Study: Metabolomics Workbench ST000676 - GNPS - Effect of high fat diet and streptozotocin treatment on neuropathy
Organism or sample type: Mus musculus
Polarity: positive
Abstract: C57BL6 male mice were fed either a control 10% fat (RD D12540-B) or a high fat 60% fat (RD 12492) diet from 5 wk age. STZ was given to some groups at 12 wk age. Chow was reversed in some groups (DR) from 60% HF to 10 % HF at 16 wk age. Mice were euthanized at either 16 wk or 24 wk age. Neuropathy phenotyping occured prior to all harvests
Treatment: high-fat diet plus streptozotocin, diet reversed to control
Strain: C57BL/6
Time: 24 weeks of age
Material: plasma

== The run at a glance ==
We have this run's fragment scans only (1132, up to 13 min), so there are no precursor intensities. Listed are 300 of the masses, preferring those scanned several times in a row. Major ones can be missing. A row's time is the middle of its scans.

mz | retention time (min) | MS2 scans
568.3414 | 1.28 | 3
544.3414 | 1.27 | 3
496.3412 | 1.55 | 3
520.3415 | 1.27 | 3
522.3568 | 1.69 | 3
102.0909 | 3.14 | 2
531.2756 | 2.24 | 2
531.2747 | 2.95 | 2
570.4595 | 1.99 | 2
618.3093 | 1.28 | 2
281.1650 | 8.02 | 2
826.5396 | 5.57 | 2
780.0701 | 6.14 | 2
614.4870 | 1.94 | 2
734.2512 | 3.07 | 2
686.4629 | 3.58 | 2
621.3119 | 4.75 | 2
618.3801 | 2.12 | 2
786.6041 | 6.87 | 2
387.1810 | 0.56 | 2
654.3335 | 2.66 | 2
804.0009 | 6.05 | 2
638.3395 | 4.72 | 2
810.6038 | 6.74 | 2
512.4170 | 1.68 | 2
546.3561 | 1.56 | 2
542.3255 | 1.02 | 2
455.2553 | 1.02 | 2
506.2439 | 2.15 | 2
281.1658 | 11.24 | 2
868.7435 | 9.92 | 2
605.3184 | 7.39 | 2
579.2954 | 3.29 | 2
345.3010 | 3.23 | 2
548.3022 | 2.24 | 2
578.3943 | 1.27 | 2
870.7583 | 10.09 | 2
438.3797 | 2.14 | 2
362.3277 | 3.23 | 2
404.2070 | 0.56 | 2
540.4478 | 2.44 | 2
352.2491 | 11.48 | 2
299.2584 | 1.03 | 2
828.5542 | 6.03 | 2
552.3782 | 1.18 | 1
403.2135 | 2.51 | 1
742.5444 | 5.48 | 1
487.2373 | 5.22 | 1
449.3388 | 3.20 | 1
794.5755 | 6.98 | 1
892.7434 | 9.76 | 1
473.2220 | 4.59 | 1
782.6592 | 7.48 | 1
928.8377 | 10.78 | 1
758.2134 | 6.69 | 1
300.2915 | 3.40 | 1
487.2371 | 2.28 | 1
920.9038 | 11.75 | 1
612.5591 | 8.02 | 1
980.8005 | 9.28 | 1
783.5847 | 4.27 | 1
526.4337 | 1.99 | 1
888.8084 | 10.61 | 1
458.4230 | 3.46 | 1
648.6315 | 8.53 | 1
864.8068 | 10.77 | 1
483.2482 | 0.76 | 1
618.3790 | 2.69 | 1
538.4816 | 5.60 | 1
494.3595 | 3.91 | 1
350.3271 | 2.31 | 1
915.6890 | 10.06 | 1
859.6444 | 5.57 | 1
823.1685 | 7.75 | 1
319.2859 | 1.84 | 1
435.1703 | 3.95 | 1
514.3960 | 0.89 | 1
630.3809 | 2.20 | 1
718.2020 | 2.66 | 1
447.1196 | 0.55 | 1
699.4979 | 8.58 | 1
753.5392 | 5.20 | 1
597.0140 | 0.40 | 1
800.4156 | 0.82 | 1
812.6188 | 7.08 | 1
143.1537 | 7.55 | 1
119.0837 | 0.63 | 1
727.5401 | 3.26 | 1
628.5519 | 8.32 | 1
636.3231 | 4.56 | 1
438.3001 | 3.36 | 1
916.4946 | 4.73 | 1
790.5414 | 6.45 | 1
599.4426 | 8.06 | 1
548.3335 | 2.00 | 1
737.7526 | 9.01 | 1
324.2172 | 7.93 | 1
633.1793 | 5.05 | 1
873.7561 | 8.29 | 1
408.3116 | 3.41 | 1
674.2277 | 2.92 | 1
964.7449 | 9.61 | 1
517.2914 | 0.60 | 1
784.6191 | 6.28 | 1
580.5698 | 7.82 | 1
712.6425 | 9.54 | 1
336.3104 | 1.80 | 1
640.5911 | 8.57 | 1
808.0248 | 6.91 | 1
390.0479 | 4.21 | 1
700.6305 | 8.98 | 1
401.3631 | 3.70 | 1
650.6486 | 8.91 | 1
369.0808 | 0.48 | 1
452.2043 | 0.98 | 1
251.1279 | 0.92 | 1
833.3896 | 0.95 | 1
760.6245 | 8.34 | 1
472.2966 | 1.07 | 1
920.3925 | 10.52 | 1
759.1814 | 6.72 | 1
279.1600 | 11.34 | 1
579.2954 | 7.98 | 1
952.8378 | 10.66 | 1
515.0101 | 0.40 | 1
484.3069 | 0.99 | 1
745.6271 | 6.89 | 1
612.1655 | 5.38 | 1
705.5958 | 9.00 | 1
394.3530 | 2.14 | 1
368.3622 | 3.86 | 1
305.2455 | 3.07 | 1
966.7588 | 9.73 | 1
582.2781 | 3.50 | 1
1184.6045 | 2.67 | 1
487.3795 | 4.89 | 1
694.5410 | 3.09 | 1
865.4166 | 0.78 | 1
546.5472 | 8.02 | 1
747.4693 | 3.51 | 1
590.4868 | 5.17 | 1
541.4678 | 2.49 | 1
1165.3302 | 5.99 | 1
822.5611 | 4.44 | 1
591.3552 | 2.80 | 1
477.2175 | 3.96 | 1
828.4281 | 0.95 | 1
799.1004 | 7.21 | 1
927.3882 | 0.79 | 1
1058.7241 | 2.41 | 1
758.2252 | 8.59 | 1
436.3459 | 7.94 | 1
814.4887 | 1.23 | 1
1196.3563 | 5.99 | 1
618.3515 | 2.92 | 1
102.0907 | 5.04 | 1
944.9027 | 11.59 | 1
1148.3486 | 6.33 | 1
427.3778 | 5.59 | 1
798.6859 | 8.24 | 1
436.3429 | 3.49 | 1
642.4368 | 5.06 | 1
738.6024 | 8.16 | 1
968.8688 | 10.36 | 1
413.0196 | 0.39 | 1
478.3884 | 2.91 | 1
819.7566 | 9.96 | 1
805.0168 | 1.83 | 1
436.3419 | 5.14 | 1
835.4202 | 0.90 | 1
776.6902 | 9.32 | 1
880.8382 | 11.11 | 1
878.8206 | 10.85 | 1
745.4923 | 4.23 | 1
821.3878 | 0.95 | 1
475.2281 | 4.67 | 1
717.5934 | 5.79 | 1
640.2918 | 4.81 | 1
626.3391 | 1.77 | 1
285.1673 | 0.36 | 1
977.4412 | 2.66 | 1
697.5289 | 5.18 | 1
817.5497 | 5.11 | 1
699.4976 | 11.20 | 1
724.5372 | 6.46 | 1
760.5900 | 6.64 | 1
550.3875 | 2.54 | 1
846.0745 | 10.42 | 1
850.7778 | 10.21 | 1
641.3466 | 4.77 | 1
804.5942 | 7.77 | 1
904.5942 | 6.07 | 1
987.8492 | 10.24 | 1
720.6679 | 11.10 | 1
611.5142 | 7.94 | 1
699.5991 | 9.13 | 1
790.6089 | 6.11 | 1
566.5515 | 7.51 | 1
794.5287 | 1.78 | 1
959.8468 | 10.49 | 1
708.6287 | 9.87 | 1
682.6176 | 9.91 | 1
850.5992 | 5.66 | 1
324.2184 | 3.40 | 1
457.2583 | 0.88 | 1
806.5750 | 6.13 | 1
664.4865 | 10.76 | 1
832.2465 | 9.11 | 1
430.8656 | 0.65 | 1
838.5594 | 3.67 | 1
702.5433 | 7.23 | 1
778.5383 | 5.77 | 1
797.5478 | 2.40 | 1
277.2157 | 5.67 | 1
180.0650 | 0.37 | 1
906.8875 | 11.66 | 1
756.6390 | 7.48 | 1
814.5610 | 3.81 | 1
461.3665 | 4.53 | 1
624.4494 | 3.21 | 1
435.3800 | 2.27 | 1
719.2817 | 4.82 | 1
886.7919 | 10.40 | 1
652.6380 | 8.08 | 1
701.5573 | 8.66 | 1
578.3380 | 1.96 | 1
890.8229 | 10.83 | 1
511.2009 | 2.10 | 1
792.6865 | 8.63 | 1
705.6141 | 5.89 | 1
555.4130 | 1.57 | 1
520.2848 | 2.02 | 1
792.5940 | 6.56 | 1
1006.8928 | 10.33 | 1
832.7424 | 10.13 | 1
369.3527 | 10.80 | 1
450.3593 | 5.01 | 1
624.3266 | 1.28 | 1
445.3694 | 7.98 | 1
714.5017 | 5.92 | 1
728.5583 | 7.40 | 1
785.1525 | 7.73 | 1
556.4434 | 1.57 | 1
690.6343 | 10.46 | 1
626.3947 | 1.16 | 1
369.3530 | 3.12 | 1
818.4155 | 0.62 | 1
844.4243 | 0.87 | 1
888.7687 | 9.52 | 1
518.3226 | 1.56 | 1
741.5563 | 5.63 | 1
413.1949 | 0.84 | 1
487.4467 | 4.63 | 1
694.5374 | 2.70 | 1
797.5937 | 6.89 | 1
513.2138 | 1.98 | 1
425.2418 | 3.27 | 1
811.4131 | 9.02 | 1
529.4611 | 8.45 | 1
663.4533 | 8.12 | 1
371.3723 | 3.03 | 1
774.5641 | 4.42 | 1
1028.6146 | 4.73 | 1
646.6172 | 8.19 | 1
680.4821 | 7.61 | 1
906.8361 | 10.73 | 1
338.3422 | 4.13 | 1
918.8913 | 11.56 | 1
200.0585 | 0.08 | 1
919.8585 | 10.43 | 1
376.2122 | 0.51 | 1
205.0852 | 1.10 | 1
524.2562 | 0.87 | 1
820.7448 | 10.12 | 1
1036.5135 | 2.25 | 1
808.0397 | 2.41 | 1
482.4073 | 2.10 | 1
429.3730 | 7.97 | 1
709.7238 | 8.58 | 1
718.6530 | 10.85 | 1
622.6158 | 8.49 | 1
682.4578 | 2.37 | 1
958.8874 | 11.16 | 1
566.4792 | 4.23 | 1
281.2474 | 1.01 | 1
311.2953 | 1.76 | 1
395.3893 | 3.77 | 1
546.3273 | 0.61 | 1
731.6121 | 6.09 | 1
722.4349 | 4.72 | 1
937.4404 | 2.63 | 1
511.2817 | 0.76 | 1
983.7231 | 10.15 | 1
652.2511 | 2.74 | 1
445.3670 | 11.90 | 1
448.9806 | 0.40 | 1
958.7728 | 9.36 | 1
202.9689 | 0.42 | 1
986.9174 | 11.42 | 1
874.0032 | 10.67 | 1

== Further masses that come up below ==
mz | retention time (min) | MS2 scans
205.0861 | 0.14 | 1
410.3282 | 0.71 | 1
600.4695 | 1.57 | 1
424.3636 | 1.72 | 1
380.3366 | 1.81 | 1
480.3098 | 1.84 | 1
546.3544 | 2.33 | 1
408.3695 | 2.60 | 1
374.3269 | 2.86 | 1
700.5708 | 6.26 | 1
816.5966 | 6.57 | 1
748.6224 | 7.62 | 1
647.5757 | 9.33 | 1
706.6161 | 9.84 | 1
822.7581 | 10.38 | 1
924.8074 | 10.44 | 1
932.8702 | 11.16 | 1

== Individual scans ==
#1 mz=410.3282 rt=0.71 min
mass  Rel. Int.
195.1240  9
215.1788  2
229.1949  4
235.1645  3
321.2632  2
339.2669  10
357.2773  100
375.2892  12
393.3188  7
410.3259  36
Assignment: [M+NH4]+ of C24H40O4: ChenoDeoxyCholic acid, CC(CCC(=O)O)C1CCC2C3C(O)CC4CC(O)CCC4(C)C3CCC12C, or an isomer much like it. Class: Steroids and steroid derivatives.
Peak formulas, by exact mass:
  410.3259 precursor
  375.2892 C24H39O3+ loss of H2O + NH3
  357.2773 C24H37O2+ loss of 2 H2O + NH3
  339.2669 C24H35O+

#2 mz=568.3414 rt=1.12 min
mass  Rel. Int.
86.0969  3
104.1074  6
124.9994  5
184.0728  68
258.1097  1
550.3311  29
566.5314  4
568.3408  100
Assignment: lysophosphatidylcholine; LPC 22:6; C30H50NO7P; [M+H]+. The chain is known only by its carbons and double bonds.
Peak formulas, by exact mass:
  568.3408 precursor
  550.3311 C30H49NO6P+ loss of H2O
  184.0728 C5H15NO4P+
  124.9994 C2H6O4P+
  104.1074 C5H14NO+
  86.0969 C5H12N+

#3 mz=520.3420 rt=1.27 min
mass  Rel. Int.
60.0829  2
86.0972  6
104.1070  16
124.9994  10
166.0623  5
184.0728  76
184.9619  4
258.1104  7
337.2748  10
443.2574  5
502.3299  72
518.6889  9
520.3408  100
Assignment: LPC 18:2, C26H50NO7P, [M+H]+; lysophosphatidylcholine by its class-specific fragments. Double-bond position and branching are not determined.
Peak formulas, by exact mass:
  520.3408 precursor
  502.3299 C26H49NO6P+ loss of H2O
  443.2574 C23H40O6P+
  337.2748 C21H37O3+
  184.0728 C5H15NO4P+
  166.0623 C5H13NO3P+
  124.9994 C2H6O4P+
  104.1070 C5H14NO+
  86.0972 C5H12N+

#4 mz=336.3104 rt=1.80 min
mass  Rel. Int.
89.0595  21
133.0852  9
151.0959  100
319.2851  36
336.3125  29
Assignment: [M+NH4]+ of C18H38O4; probably Triethylene Glycol Monododecyl Ether, CCCCCCCCCCCCOCCOCCOCCO or a near isomer. Class: Organooxygen compounds.
Peak formulas, by exact mass:
  336.3125 precursor
  319.2851 C18H39O4+ loss of NH3
  151.0959 C6H15O4+

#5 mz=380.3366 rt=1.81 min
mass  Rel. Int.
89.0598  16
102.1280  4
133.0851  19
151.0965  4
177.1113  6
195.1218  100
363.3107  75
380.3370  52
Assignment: [M+NH4]+ of C20H42O5; probably 3,6,9,12-Tetraoxatetracosan-1-ol, CCCCCCCCCCCCOCCOCCOCCOCCO or a near isomer. Class: Organooxygen compounds.
Peak formulas, by exact mass:
  380.3370 precursor
  363.3107 C20H43O5+ loss of NH3
  195.1218 C8H19O5+
  151.0965 C6H15O4+

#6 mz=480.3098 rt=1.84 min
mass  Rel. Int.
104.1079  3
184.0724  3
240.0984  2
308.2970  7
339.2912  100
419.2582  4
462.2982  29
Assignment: LPE 18:1, C23H46NO7P, [M+H]+; lysophosphatidylethanolamine by its class-specific fragments. Double-bond position and branching are not determined.
Peak formulas, by exact mass:
  462.2982 C23H45NO6P+ loss of H2O
  339.2912 C21H39O3+

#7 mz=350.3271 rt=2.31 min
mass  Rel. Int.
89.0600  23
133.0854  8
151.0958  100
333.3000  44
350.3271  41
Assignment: [M+NH4]+ of C19H40O4; a weak lead is 2-[2-(2-tridecoxyethoxy)ethoxy]ethanol, CCCCCCCCCCCCCOCCOCCOCCO or something close to it. Class: Organooxygen compounds.
Peak formulas, by exact mass:
  350.3271 precursor
  333.3000 C19H41O4+ loss of NH3
  151.0958 C6H15O4+

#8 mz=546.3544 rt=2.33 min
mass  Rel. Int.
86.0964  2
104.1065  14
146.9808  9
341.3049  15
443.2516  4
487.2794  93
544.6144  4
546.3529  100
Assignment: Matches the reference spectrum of LPC 18:0: C26H54NO7P, ion [M+Na]+. Class: lysophosphatidylcholine.
Peak formulas, by exact mass:
  546.3529 precursor
  487.2794 C23H45NaO7P+ loss of C3H9N
  443.2516 C21H41NaO6P+
  341.3049 C21H41O3+
  146.9808 C2H5NaO4P+
  104.1065 C5H14NO+

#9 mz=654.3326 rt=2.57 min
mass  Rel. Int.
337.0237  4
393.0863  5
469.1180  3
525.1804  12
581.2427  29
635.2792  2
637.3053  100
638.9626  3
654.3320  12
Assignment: Tentatively CC(C)(C)c1ccc(OP2(=O)OCC3(CO2)COP(=O)(Oc2ccc(C(C)(C)C)cc2C(C)(C)C)OC3)c(C(C)(C)C)c1 (C33H50O8P2, [M+NH4]+).
Peak formulas, by exact mass:
  654.3320 precursor
  637.3053 C33H51O8P2+ loss of NH3
  581.2427 C29H43O8P2+ loss of C4H11N
  525.1804 C25H35O8P2+
  393.0863 C15H23O8P2+
Ranked candidates for C33H50O8P2 [M+NH4]+:
  CC(C)(C)c1ccc(OP2(=O)OCC3(CO2)COP(=O)(Oc2ccc(C(C)(C)C)cc2C(C)(C)C)OC3)c(C(C)(C)C)c1 0.63
  something else 0.37

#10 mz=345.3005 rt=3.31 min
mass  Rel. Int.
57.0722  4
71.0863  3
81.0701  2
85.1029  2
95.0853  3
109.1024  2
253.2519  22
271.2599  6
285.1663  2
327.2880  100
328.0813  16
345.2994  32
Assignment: A weak lead: MG 17:0, C20H40O4, [M+H]+. A better scan would help confirm this.
Peak formulas, by exact mass:
  345.2994 precursor
  327.2880 C20H39O3+ loss of H2O
  253.2519 C17H33O+ loss of C3H8O3

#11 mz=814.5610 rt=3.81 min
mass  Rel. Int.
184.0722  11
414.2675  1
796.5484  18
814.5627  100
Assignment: Likely the lipid PC 36:4;O2 (C44H80NO10P, [M+H]+).
Peak formulas, by exact mass:
  814.5627 precursor
  796.5484 C44H79NO9P+ loss of H2O
  184.0722 C5H15NO4P+

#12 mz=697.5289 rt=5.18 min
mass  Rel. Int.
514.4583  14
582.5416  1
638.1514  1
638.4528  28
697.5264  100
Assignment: Likely the lipid SM 32:1;O2 (C37H75N2O6P, [M+Na]+).
Peak formulas, by exact mass:
  697.5264 precursor
  638.4528 C34H66NNaO6P+ loss of C3H9N

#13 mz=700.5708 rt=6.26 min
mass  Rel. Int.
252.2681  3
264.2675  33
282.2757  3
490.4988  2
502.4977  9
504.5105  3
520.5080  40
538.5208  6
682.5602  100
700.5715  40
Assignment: HexCer 18:1;O2/16:0, C40H77NO8, [M+H]+; hexosylceramide by its class-specific fragments.
Peak formulas, by exact mass:
  700.5715 precursor
  682.5602 C40H76NO7+ loss of H2O
  538.5208 C34H68NO3+
  520.5080 C34H66NO2+
  502.4977 C34H64NO+
  264.2675 C18H34N+

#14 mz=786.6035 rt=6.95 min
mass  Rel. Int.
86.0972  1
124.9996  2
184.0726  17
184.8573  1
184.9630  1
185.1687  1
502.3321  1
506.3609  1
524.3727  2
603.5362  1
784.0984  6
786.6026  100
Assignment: Fragments are those of a phosphatidylcholine. Mass fits PC 36:2, C44H84NO8P, as [M+H]+.
Peak formulas, by exact mass:
  786.6026 precursor
  524.3727 C26H55NO7P+
  184.0726 C5H15NO4P+
  124.9996 C2H6O4P+
  86.0972 C5H12N+

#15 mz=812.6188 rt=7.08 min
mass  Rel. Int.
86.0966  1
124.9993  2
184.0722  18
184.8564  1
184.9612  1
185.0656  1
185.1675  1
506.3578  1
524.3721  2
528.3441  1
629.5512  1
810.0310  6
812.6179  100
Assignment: Fragments are those of a phosphatidylcholine. Mass fits PC 38:3, C46H86NO8P, as [M+H]+. Sum composition; the individual chains are not resolved.
Peak formulas, by exact mass:
  812.6179 precursor
  528.3441 C28H51NO6P+
  524.3721 C26H55NO7P+
  184.0722 C5H15NO4P+
  124.9993 C2H6O4P+
  86.0966 C5H12N+

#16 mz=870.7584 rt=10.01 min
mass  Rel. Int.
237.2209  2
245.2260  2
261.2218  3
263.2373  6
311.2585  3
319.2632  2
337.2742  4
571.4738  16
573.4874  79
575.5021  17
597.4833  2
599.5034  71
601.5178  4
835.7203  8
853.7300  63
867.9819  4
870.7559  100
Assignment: Level 3: TG 52:5 | C55H96O6 | [M+NH4]+. Sum composition; the individual chains are not resolved.
Peak formulas, by exact mass:
  870.7559 precursor
  853.7300 C55H97O6+ loss of NH3
  835.7203 C55H95O5+ loss of H2O + NH3
  601.5178 C39H69O4+
  599.5034 C39H67O4+
  575.5021 C37H67O4+
  573.4874 C37H65O4+
  571.4738 C37H63O4+
  337.2742 C21H37O3+
  263.2373 C18H31O+

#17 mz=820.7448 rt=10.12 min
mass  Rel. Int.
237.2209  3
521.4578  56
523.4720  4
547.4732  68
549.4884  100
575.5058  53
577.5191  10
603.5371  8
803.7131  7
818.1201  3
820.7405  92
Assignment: triacylglycerol; TG 48:2; C51H94O6; [M+NH4]+. Only the total of carbons and double bonds is known.
Peak formulas, by exact mass:
  820.7405 precursor
  803.7131 C51H95O6+ loss of NH3
  603.5371 C39H71O4+
  577.5191 C37H69O4+
  575.5058 C37H67O4+
  549.4884 C35H65O4+
  547.4732 C35H63O4+
  523.4720 C33H63O4+
  521.4578 C33H61O4+

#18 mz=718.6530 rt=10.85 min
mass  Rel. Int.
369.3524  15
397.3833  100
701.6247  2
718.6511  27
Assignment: [M+NH4]+ of C49H80O2; a weak lead is SE 29:1/20:4, CCC=CCC=CCC=CCC=CCCCCCCC(=O)OC1CCC2(C)C(=CCC3C2CCC2(C)C(C(C)CCC(CC)C(C)C)CCC32)C1 or something close to it. Class: Steroids and steroid derivatives.
Peak formulas, by exact mass:
  718.6511 precursor
  397.3833 C29H49+
  369.3524 C27H45+

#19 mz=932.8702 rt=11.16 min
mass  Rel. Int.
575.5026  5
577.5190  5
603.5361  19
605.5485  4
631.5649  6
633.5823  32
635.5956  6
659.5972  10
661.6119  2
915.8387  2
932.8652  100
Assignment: triacylglycerol; TG 56:2; C59H110O6; [M+NH4]+. Sum composition; the individual chains are not resolved.
Peak formulas, by exact mass:
  932.8652 precursor
  915.8387 C59H111O6+ loss of NH3
  661.6119 C43H81O4+
  659.5972 C43H79O4+
  635.5956 C41H79O4+
  633.5823 C41H77O4+
  631.5649 C41H75O4+
  605.5485 C39H73O4+
  603.5361 C39H71O4+
  577.5190 C37H69O4+
  575.5026 C37H67O4+

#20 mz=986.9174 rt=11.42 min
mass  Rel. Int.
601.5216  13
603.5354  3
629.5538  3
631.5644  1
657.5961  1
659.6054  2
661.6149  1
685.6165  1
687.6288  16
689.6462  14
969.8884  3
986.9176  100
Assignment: Level 3: TG 60:3 | C63H116O6 | [M+NH4]+. Only the total of carbons and double bonds is known.
Peak formulas, by exact mass:
  986.9176 precursor
  969.8884 C63H117O6+ loss of NH3
  689.6462 C45H85O4+
  687.6288 C45H83O4+
  685.6165 C45H81O4+
  661.6149 C43H81O4+
  657.5961 C40H81O6+
  631.5644 C41H75O4+
  629.5538 C41H73O4+
  603.5354 C39H71O4+
  601.5216 C39H69O4+

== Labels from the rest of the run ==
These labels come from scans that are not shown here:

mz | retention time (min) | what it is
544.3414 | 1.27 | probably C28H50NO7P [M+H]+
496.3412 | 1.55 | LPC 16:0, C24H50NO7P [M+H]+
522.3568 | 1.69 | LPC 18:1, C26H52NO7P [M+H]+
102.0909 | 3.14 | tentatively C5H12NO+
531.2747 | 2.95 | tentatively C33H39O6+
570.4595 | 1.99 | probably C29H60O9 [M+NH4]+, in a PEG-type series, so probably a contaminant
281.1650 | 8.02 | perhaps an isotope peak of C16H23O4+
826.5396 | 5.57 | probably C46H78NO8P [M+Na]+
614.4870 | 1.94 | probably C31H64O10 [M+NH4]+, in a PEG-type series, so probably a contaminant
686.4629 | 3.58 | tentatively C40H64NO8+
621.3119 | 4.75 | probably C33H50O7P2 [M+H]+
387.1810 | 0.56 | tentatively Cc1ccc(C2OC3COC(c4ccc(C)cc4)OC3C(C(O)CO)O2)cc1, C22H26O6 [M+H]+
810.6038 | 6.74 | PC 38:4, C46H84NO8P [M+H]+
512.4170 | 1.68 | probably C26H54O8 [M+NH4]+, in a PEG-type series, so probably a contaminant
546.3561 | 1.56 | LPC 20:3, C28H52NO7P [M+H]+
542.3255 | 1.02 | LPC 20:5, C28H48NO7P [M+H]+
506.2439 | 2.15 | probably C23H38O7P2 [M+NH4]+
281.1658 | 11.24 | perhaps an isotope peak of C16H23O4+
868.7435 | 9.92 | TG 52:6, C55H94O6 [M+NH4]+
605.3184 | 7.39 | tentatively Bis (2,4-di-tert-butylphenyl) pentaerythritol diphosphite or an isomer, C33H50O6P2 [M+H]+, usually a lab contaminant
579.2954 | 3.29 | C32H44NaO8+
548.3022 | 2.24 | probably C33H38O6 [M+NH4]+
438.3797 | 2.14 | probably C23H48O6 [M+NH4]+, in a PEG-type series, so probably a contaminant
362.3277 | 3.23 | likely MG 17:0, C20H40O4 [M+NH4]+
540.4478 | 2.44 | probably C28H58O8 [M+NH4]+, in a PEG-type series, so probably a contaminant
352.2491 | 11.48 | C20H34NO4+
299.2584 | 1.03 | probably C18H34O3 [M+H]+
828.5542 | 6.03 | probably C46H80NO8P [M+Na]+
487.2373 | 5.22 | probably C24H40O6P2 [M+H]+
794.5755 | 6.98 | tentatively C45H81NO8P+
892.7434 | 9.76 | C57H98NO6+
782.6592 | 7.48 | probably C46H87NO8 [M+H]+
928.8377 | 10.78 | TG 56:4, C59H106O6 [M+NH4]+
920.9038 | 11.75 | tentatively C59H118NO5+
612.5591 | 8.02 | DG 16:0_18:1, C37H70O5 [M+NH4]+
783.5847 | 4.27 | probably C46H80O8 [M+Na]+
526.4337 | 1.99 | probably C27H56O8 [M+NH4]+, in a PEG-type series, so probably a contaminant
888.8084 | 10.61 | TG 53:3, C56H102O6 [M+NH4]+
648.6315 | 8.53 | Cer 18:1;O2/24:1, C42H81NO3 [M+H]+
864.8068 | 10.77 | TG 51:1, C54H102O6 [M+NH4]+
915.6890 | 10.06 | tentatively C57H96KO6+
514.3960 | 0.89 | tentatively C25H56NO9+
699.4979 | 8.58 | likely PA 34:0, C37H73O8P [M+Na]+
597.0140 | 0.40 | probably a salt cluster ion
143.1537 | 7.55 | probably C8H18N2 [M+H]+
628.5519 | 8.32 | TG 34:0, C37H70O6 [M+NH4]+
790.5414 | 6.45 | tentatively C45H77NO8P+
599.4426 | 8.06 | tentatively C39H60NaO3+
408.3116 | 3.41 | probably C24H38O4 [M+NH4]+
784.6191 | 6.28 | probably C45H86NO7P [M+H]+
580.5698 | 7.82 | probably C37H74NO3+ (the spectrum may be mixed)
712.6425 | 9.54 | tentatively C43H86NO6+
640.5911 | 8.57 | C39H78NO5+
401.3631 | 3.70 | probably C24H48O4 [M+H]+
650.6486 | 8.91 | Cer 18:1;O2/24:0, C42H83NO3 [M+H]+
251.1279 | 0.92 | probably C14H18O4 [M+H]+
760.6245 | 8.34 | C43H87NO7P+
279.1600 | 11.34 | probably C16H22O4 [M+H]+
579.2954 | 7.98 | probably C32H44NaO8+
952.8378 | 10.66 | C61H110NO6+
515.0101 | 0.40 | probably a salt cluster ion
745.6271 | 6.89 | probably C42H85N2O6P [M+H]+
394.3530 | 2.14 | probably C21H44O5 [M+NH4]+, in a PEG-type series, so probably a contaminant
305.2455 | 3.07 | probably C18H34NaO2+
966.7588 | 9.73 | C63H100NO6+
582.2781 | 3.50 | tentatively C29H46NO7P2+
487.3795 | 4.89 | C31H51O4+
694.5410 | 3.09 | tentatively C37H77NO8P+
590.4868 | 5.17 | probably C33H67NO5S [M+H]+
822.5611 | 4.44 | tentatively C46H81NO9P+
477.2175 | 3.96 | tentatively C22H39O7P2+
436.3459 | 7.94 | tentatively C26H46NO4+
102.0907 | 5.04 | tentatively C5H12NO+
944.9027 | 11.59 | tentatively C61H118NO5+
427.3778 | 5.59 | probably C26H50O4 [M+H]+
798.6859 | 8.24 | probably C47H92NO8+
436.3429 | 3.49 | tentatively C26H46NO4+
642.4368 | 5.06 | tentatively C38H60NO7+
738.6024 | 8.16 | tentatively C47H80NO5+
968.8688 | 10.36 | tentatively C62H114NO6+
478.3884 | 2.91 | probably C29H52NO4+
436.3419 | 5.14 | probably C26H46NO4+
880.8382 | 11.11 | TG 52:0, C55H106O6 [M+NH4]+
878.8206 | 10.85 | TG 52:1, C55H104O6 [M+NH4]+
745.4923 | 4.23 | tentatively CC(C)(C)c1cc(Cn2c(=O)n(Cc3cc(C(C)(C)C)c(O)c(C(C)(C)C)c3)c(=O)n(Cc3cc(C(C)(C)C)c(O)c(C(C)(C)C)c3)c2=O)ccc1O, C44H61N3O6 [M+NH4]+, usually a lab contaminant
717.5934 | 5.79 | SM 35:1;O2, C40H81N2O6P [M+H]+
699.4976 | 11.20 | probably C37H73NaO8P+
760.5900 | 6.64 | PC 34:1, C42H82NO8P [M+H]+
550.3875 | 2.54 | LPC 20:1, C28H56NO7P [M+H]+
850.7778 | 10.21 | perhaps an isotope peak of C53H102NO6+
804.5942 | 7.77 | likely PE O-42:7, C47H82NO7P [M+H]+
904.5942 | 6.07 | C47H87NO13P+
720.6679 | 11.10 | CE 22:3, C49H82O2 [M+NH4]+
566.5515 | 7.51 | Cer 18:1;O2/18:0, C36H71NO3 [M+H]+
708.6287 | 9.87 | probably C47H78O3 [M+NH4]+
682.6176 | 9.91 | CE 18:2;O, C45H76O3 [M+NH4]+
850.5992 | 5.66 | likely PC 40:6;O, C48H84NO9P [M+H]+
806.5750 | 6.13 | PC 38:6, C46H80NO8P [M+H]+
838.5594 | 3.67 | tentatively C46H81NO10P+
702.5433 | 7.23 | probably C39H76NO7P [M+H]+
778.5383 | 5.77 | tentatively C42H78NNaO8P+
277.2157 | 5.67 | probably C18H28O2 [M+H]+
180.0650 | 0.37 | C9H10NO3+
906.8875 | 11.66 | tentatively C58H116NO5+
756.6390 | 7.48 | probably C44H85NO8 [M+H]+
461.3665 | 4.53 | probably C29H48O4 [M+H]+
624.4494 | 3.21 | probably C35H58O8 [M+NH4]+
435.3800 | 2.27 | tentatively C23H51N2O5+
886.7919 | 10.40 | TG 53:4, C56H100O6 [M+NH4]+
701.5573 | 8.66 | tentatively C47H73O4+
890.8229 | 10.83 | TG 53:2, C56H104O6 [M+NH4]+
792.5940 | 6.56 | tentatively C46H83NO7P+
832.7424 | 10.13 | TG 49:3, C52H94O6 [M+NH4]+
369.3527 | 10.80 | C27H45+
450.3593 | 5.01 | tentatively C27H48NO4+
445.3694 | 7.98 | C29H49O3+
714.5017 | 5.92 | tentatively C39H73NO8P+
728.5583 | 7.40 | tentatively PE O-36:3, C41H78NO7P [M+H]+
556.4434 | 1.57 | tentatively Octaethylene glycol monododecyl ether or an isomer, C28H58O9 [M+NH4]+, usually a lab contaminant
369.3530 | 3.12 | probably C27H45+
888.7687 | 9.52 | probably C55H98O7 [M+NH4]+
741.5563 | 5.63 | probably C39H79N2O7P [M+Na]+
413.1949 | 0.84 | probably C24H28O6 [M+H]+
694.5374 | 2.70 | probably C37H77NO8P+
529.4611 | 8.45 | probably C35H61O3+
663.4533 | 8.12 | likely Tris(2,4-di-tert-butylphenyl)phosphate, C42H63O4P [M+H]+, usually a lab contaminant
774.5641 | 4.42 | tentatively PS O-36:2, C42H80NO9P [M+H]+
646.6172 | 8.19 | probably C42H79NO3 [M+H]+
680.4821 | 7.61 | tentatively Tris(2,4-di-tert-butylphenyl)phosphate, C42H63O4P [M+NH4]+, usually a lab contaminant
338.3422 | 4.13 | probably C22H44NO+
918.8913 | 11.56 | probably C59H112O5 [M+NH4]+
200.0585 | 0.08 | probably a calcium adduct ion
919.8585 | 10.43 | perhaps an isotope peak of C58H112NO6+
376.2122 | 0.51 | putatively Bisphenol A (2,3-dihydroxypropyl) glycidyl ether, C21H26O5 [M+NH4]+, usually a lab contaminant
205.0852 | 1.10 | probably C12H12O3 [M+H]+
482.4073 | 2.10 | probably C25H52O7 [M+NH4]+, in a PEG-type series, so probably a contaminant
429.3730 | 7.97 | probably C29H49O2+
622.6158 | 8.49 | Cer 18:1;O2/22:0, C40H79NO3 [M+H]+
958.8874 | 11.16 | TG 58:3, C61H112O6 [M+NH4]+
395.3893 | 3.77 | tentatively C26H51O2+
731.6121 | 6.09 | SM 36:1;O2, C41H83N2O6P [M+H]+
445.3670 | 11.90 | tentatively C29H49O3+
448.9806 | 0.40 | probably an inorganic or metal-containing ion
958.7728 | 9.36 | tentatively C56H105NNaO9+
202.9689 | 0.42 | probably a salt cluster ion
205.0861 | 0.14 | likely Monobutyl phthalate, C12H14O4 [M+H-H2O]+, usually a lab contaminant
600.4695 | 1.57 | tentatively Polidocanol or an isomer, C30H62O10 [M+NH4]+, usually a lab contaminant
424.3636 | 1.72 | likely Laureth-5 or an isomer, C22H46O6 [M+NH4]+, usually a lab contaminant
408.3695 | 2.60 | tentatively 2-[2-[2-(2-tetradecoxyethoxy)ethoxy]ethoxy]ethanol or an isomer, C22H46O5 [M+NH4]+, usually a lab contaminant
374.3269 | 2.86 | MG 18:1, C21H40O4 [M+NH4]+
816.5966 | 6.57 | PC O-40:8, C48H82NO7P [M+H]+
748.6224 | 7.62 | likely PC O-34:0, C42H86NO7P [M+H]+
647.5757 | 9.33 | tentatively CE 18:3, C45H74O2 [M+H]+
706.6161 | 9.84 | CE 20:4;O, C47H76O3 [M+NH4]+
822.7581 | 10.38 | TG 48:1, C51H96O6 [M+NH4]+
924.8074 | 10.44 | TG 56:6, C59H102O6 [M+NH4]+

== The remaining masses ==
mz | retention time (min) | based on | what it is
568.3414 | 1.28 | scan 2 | LPC 22:6, C30H50NO7P [M+H]+
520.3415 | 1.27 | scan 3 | LPC 18:2, C26H50NO7P [M+H]+
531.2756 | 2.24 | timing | probably [M+H]+ of the molecule that gives 548.3022 (C33H38O6)
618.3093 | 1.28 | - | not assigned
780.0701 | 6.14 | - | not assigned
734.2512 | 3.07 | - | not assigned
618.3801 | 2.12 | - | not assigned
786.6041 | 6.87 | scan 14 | PC 36:2, C44H84NO8P [M+H]+
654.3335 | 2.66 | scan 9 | tentatively CC(C)(C)c1ccc(OP2(=O)OCC3(CO2)COP(=O)(Oc2ccc(C(C)(C)C)cc2C(C)(C)C)OC3)c(C(C)(C)C)c1, C33H50O8P2 [M+NH4]+, usually a lab contaminant
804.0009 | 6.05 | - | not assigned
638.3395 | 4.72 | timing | probably [M+NH4]+ of the molecule that gives 621.3119 (C33H50O7P2)
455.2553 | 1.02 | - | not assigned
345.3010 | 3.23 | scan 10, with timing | probably [M+H]+ of the molecule that gives 362.3277 (likely MG 17:0)
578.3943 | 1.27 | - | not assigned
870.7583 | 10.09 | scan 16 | TG 52:5, C55H96O6 [M+NH4]+
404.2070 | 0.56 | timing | probably [M+NH4]+ of the molecule that gives 387.1810 (C22H26O6)
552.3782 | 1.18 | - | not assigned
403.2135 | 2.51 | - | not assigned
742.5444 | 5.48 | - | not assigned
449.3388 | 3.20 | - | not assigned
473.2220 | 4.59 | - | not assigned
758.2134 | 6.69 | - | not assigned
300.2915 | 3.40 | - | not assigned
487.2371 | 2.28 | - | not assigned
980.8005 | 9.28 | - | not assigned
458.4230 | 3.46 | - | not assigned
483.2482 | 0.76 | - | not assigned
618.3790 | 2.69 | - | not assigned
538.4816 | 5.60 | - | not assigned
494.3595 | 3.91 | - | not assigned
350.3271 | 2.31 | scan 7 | tentatively 2-[2-(2-tridecoxyethoxy)ethoxy]ethanol or an isomer, C19H40O4 [M+NH4]+, usually a lab contaminant
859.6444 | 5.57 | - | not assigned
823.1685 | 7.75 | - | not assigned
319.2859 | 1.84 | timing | probably [M+H]+ of the molecule that gives 336.3104 (likely Triethylene Glycol Monododecyl Ether or an isomer), usually a lab contaminant
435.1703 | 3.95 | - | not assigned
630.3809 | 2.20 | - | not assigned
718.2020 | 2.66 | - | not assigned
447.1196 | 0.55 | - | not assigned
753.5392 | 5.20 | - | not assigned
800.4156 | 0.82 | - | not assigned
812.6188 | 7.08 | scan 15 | PC 38:3, C46H86NO8P [M+H]+
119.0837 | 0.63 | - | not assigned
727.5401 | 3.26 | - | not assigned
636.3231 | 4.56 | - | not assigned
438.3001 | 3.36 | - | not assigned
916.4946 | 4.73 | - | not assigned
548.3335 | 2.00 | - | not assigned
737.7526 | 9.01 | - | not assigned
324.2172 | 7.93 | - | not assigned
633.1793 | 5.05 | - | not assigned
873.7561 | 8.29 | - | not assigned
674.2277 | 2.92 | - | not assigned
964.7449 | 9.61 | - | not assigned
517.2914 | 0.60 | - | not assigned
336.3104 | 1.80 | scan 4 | likely Triethylene Glycol Monododecyl Ether or an isomer, C18H38O4 [M+NH4]+, usually a lab contaminant
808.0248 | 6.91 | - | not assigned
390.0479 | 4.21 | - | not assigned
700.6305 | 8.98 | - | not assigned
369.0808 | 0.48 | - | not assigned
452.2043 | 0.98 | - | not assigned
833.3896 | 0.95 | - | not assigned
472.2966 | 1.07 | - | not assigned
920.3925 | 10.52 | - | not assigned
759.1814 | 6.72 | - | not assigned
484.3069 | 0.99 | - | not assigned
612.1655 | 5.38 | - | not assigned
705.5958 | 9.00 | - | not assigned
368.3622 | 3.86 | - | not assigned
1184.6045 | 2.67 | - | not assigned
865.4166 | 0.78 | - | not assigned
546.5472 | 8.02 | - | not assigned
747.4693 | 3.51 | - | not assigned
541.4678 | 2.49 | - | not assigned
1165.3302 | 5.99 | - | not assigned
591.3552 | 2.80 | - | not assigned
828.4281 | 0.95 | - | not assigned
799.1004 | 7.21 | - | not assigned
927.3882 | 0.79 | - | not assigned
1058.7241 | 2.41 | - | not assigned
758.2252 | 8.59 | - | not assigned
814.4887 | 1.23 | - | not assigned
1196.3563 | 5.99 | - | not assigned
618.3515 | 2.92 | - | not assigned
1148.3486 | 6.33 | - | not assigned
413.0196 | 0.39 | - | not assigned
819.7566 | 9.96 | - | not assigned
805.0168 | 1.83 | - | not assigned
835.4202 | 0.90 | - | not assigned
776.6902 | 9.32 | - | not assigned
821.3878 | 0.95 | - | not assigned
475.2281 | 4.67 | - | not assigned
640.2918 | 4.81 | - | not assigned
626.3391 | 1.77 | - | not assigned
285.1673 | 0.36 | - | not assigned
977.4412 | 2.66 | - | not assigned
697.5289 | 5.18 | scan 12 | likely SM 32:1;O2, C37H75N2O6P [M+Na]+
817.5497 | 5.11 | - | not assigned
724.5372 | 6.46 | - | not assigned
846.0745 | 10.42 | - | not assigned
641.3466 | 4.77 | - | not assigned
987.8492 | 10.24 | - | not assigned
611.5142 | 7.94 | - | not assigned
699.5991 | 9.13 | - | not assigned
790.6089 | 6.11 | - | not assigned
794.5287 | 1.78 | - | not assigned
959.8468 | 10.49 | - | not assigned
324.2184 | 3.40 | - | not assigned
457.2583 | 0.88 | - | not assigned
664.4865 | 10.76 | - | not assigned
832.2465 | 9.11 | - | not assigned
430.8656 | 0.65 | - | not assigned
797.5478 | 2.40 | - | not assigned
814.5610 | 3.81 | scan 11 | likely PC 36:4;O2, C44H80NO10P [M+H]+
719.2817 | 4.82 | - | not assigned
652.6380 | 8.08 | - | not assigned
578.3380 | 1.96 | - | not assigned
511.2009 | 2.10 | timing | probably [M+Na]+ of the molecule that gives 506.2439 (C23H38O7P2)
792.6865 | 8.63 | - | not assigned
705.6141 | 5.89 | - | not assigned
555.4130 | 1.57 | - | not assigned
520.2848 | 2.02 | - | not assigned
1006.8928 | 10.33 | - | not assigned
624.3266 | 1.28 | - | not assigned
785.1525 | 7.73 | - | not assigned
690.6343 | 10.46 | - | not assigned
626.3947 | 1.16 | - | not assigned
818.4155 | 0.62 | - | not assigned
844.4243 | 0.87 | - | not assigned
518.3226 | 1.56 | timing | probably [M+Na]+ of the molecule that gives 496.3412 (LPC 16:0)
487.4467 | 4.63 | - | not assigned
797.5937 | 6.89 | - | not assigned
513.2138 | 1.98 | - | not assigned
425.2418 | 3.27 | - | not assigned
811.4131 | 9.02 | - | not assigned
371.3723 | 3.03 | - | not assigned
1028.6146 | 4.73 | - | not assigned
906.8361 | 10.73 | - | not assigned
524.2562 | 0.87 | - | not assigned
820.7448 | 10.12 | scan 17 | TG 48:2, C51H94O6 [M+NH4]+
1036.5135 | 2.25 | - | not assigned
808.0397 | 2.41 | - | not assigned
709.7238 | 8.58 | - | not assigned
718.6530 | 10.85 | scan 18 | tentatively SE 29:1/20:4 or an isomer, C49H80O2 [M+NH4]+
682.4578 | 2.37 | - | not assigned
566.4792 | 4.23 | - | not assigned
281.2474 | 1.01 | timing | probably [M+H-H2O]+ of the molecule that gives 299.2584 (C18H34O3)
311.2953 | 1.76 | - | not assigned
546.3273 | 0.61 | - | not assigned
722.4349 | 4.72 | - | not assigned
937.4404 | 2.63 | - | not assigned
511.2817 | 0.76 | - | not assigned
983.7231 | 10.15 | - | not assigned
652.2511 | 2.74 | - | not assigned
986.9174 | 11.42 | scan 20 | TG 60:3, C63H116O6 [M+NH4]+
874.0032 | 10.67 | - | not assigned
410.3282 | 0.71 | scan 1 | ChenoDeoxyCholic acid or an isomer, C24H40O4 [M+NH4]+
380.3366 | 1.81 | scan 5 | likely 3,6,9,12-Tetraoxatetracosan-1-ol or an isomer, C20H42O5 [M+NH4]+, usually a lab contaminant
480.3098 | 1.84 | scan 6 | LPE 18:1, C23H46NO7P [M+H]+
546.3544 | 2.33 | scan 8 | putatively LPC 18:0, C26H54NO7P [M+Na]+
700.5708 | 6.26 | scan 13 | HexCer 18:1;O2/16:0, C40H77NO8 [M+H]+
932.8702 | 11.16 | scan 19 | TG 56:2, C59H110O6 [M+NH4]+

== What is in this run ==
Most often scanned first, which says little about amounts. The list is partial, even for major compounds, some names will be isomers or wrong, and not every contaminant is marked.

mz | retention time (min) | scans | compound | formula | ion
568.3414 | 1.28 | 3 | LPC 22:6 | C30H50NO7P | [M+H]+
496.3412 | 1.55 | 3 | LPC 16:0 | C24H50NO7P | [M+H]+
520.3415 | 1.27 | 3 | LPC 18:2 | C26H50NO7P | [M+H]+
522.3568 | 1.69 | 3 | LPC 18:1 | C26H52NO7P | [M+H]+
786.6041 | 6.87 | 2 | PC 36:2 | C44H84NO8P | [M+H]+
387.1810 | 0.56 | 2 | tentatively Cc1ccc(C2OC3COC(c4ccc(C)cc4)OC3C(C(O)CO)O2)cc1 | C22H26O6 | [M+H]+
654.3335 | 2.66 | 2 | tentatively CC(C)(C)c1ccc(OP2(=O)OCC3(CO2)COP(=O)(Oc2ccc(C(C)(C)C)cc2C(C)(C)C)OC3)c(C(C)(C)C)c1, usually a lab contaminant | C33H50O8P2 | [M+NH4]+
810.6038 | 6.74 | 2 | PC 38:4 | C46H84NO8P | [M+H]+
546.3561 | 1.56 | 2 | LPC 20:3 | C28H52NO7P | [M+H]+
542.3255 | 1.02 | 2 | LPC 20:5 | C28H48NO7P | [M+H]+
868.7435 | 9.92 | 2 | TG 52:6 | C55H94O6 | [M+NH4]+
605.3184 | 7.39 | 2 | tentatively Bis (2,4-di-tert-butylphenyl) pentaerythritol diphosphite or an isomer, usually a lab contaminant | C33H50O6P2 | [M+H]+
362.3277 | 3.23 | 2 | likely MG 17:0 | C20H40O4 | [M+NH4]+
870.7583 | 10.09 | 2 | TG 52:5 | C55H96O6 | [M+NH4]+
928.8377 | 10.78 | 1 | TG 56:4 | C59H106O6 | [M+NH4]+
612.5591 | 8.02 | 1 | DG 16:0_18:1 | C37H70O5 | [M+NH4]+
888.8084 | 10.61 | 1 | TG 53:3 | C56H102O6 | [M+NH4]+
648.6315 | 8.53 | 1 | Cer 18:1;O2/24:1 | C42H81NO3 | [M+H]+
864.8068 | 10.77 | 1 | TG 51:1 | C54H102O6 | [M+NH4]+
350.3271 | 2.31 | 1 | tentatively 2-[2-(2-tridecoxyethoxy)ethoxy]ethanol or an isomer, usually a lab contaminant | C19H40O4 | [M+NH4]+
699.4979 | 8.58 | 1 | likely PA 34:0 | C37H73O8P | [M+Na]+
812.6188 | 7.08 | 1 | PC 38:3 | C46H86NO8P | [M+H]+
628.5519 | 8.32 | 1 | TG 34:0 | C37H70O6 | [M+NH4]+
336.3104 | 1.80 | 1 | likely Triethylene Glycol Monododecyl Ether or an isomer, usually a lab contaminant | C18H38O4 | [M+NH4]+
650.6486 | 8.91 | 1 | Cer 18:1;O2/24:0 | C42H83NO3 | [M+H]+
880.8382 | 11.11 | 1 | TG 52:0 | C55H106O6 | [M+NH4]+
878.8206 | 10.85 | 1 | TG 52:1 | C55H104O6 | [M+NH4]+
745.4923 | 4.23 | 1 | tentatively CC(C)(C)c1cc(Cn2c(=O)n(Cc3cc(C(C)(C)C)c(O)c(C(C)(C)C)c3)c(=O)n(Cc3cc(C(C)(C)C)c(O)c(C(C)(C)C)c3)c2=O)ccc1O, usually a lab contaminant | C44H61N3O6 | [M+NH4]+
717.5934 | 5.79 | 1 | SM 35:1;O2 | C40H81N2O6P | [M+H]+
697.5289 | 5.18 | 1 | likely SM 32:1;O2 | C37H75N2O6P | [M+Na]+
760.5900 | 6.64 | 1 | PC 34:1 | C42H82NO8P | [M+H]+
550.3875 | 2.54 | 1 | LPC 20:1 | C28H56NO7P | [M+H]+
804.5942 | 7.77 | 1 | likely PE O-42:7 | C47H82NO7P | [M+H]+
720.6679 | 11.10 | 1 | CE 22:3 | C49H82O2 | [M+NH4]+
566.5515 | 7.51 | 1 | Cer 18:1;O2/18:0 | C36H71NO3 | [M+H]+
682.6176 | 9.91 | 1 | CE 18:2;O | C45H76O3 | [M+NH4]+
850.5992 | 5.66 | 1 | likely PC 40:6;O | C48H84NO9P | [M+H]+
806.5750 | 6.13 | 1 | PC 38:6 | C46H80NO8P | [M+H]+
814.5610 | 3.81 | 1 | likely PC 36:4;O2 | C44H80NO10P | [M+H]+
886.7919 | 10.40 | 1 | TG 53:4 | C56H100O6 | [M+NH4]+
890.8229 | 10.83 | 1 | TG 53:2 | C56H104O6 | [M+NH4]+
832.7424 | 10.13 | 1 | TG 49:3 | C52H94O6 | [M+NH4]+
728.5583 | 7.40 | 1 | tentatively PE O-36:3 | C41H78NO7P | [M+H]+
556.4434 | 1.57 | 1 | tentatively Octaethylene glycol monododecyl ether or an isomer, usually a lab contaminant | C28H58O9 | [M+NH4]+
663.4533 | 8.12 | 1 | likely Tris(2,4-di-tert-butylphenyl)phosphate, usually a lab contaminant | C42H63O4P | [M+H]+
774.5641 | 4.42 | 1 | tentatively PS O-36:2 | C42H80NO9P | [M+H]+
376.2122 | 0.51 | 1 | putatively Bisphenol A (2,3-dihydroxypropyl) glycidyl ether, usually a lab contaminant | C21H26O5 | [M+NH4]+
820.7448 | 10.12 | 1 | TG 48:2 | C51H94O6 | [M+NH4]+
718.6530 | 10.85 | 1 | tentatively SE 29:1/20:4 or an isomer | C49H80O2 | [M+NH4]+
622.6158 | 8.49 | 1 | Cer 18:1;O2/22:0 | C40H79NO3 | [M+H]+
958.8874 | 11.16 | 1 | TG 58:3 | C61H112O6 | [M+NH4]+
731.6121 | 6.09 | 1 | SM 36:1;O2 | C41H83N2O6P | [M+H]+
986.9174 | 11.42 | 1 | TG 60:3 | C63H116O6 | [M+NH4]+
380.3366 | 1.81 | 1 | likely 3,6,9,12-Tetraoxatetracosan-1-ol or an isomer, usually a lab contaminant | C20H42O5 | [M+NH4]+
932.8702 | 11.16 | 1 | TG 56:2 | C59H110O6 | [M+NH4]+
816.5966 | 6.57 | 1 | PC O-40:8 | C48H82NO7P | [M+H]+
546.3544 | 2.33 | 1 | putatively LPC 18:0 | C26H54NO7P | [M+Na]+
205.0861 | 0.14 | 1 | likely Monobutyl phthalate, usually a lab contaminant | C12H14O4 | [M+H-H2O]+
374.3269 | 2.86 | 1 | MG 18:1 | C21H40O4 | [M+NH4]+
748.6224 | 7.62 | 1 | likely PC O-34:0 | C42H86NO7P | [M+H]+
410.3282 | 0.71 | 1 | ChenoDeoxyCholic acid or an isomer | C24H40O4 | [M+NH4]+
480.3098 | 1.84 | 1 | LPE 18:1 | C23H46NO7P | [M+H]+
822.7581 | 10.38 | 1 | TG 48:1 | C51H96O6 | [M+NH4]+
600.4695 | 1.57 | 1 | tentatively Polidocanol or an isomer, usually a lab contaminant | C30H62O10 | [M+NH4]+
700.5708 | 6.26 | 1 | HexCer 18:1;O2/16:0 | C40H77NO8 | [M+H]+
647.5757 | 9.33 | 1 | tentatively CE 18:3 | C45H74O2 | [M+H]+
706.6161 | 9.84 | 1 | CE 20:4;O | C47H76O3 | [M+NH4]+
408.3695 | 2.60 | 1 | tentatively 2-[2-[2-(2-tetradecoxyethoxy)ethoxy]ethoxy]ethanol or an isomer, usually a lab contaminant | C22H46O5 | [M+NH4]+
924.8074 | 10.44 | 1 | TG 56:6 | C59H102O6 | [M+NH4]+
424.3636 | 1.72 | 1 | likely Laureth-5 or an isomer, usually a lab contaminant | C22H46O6 | [M+NH4]+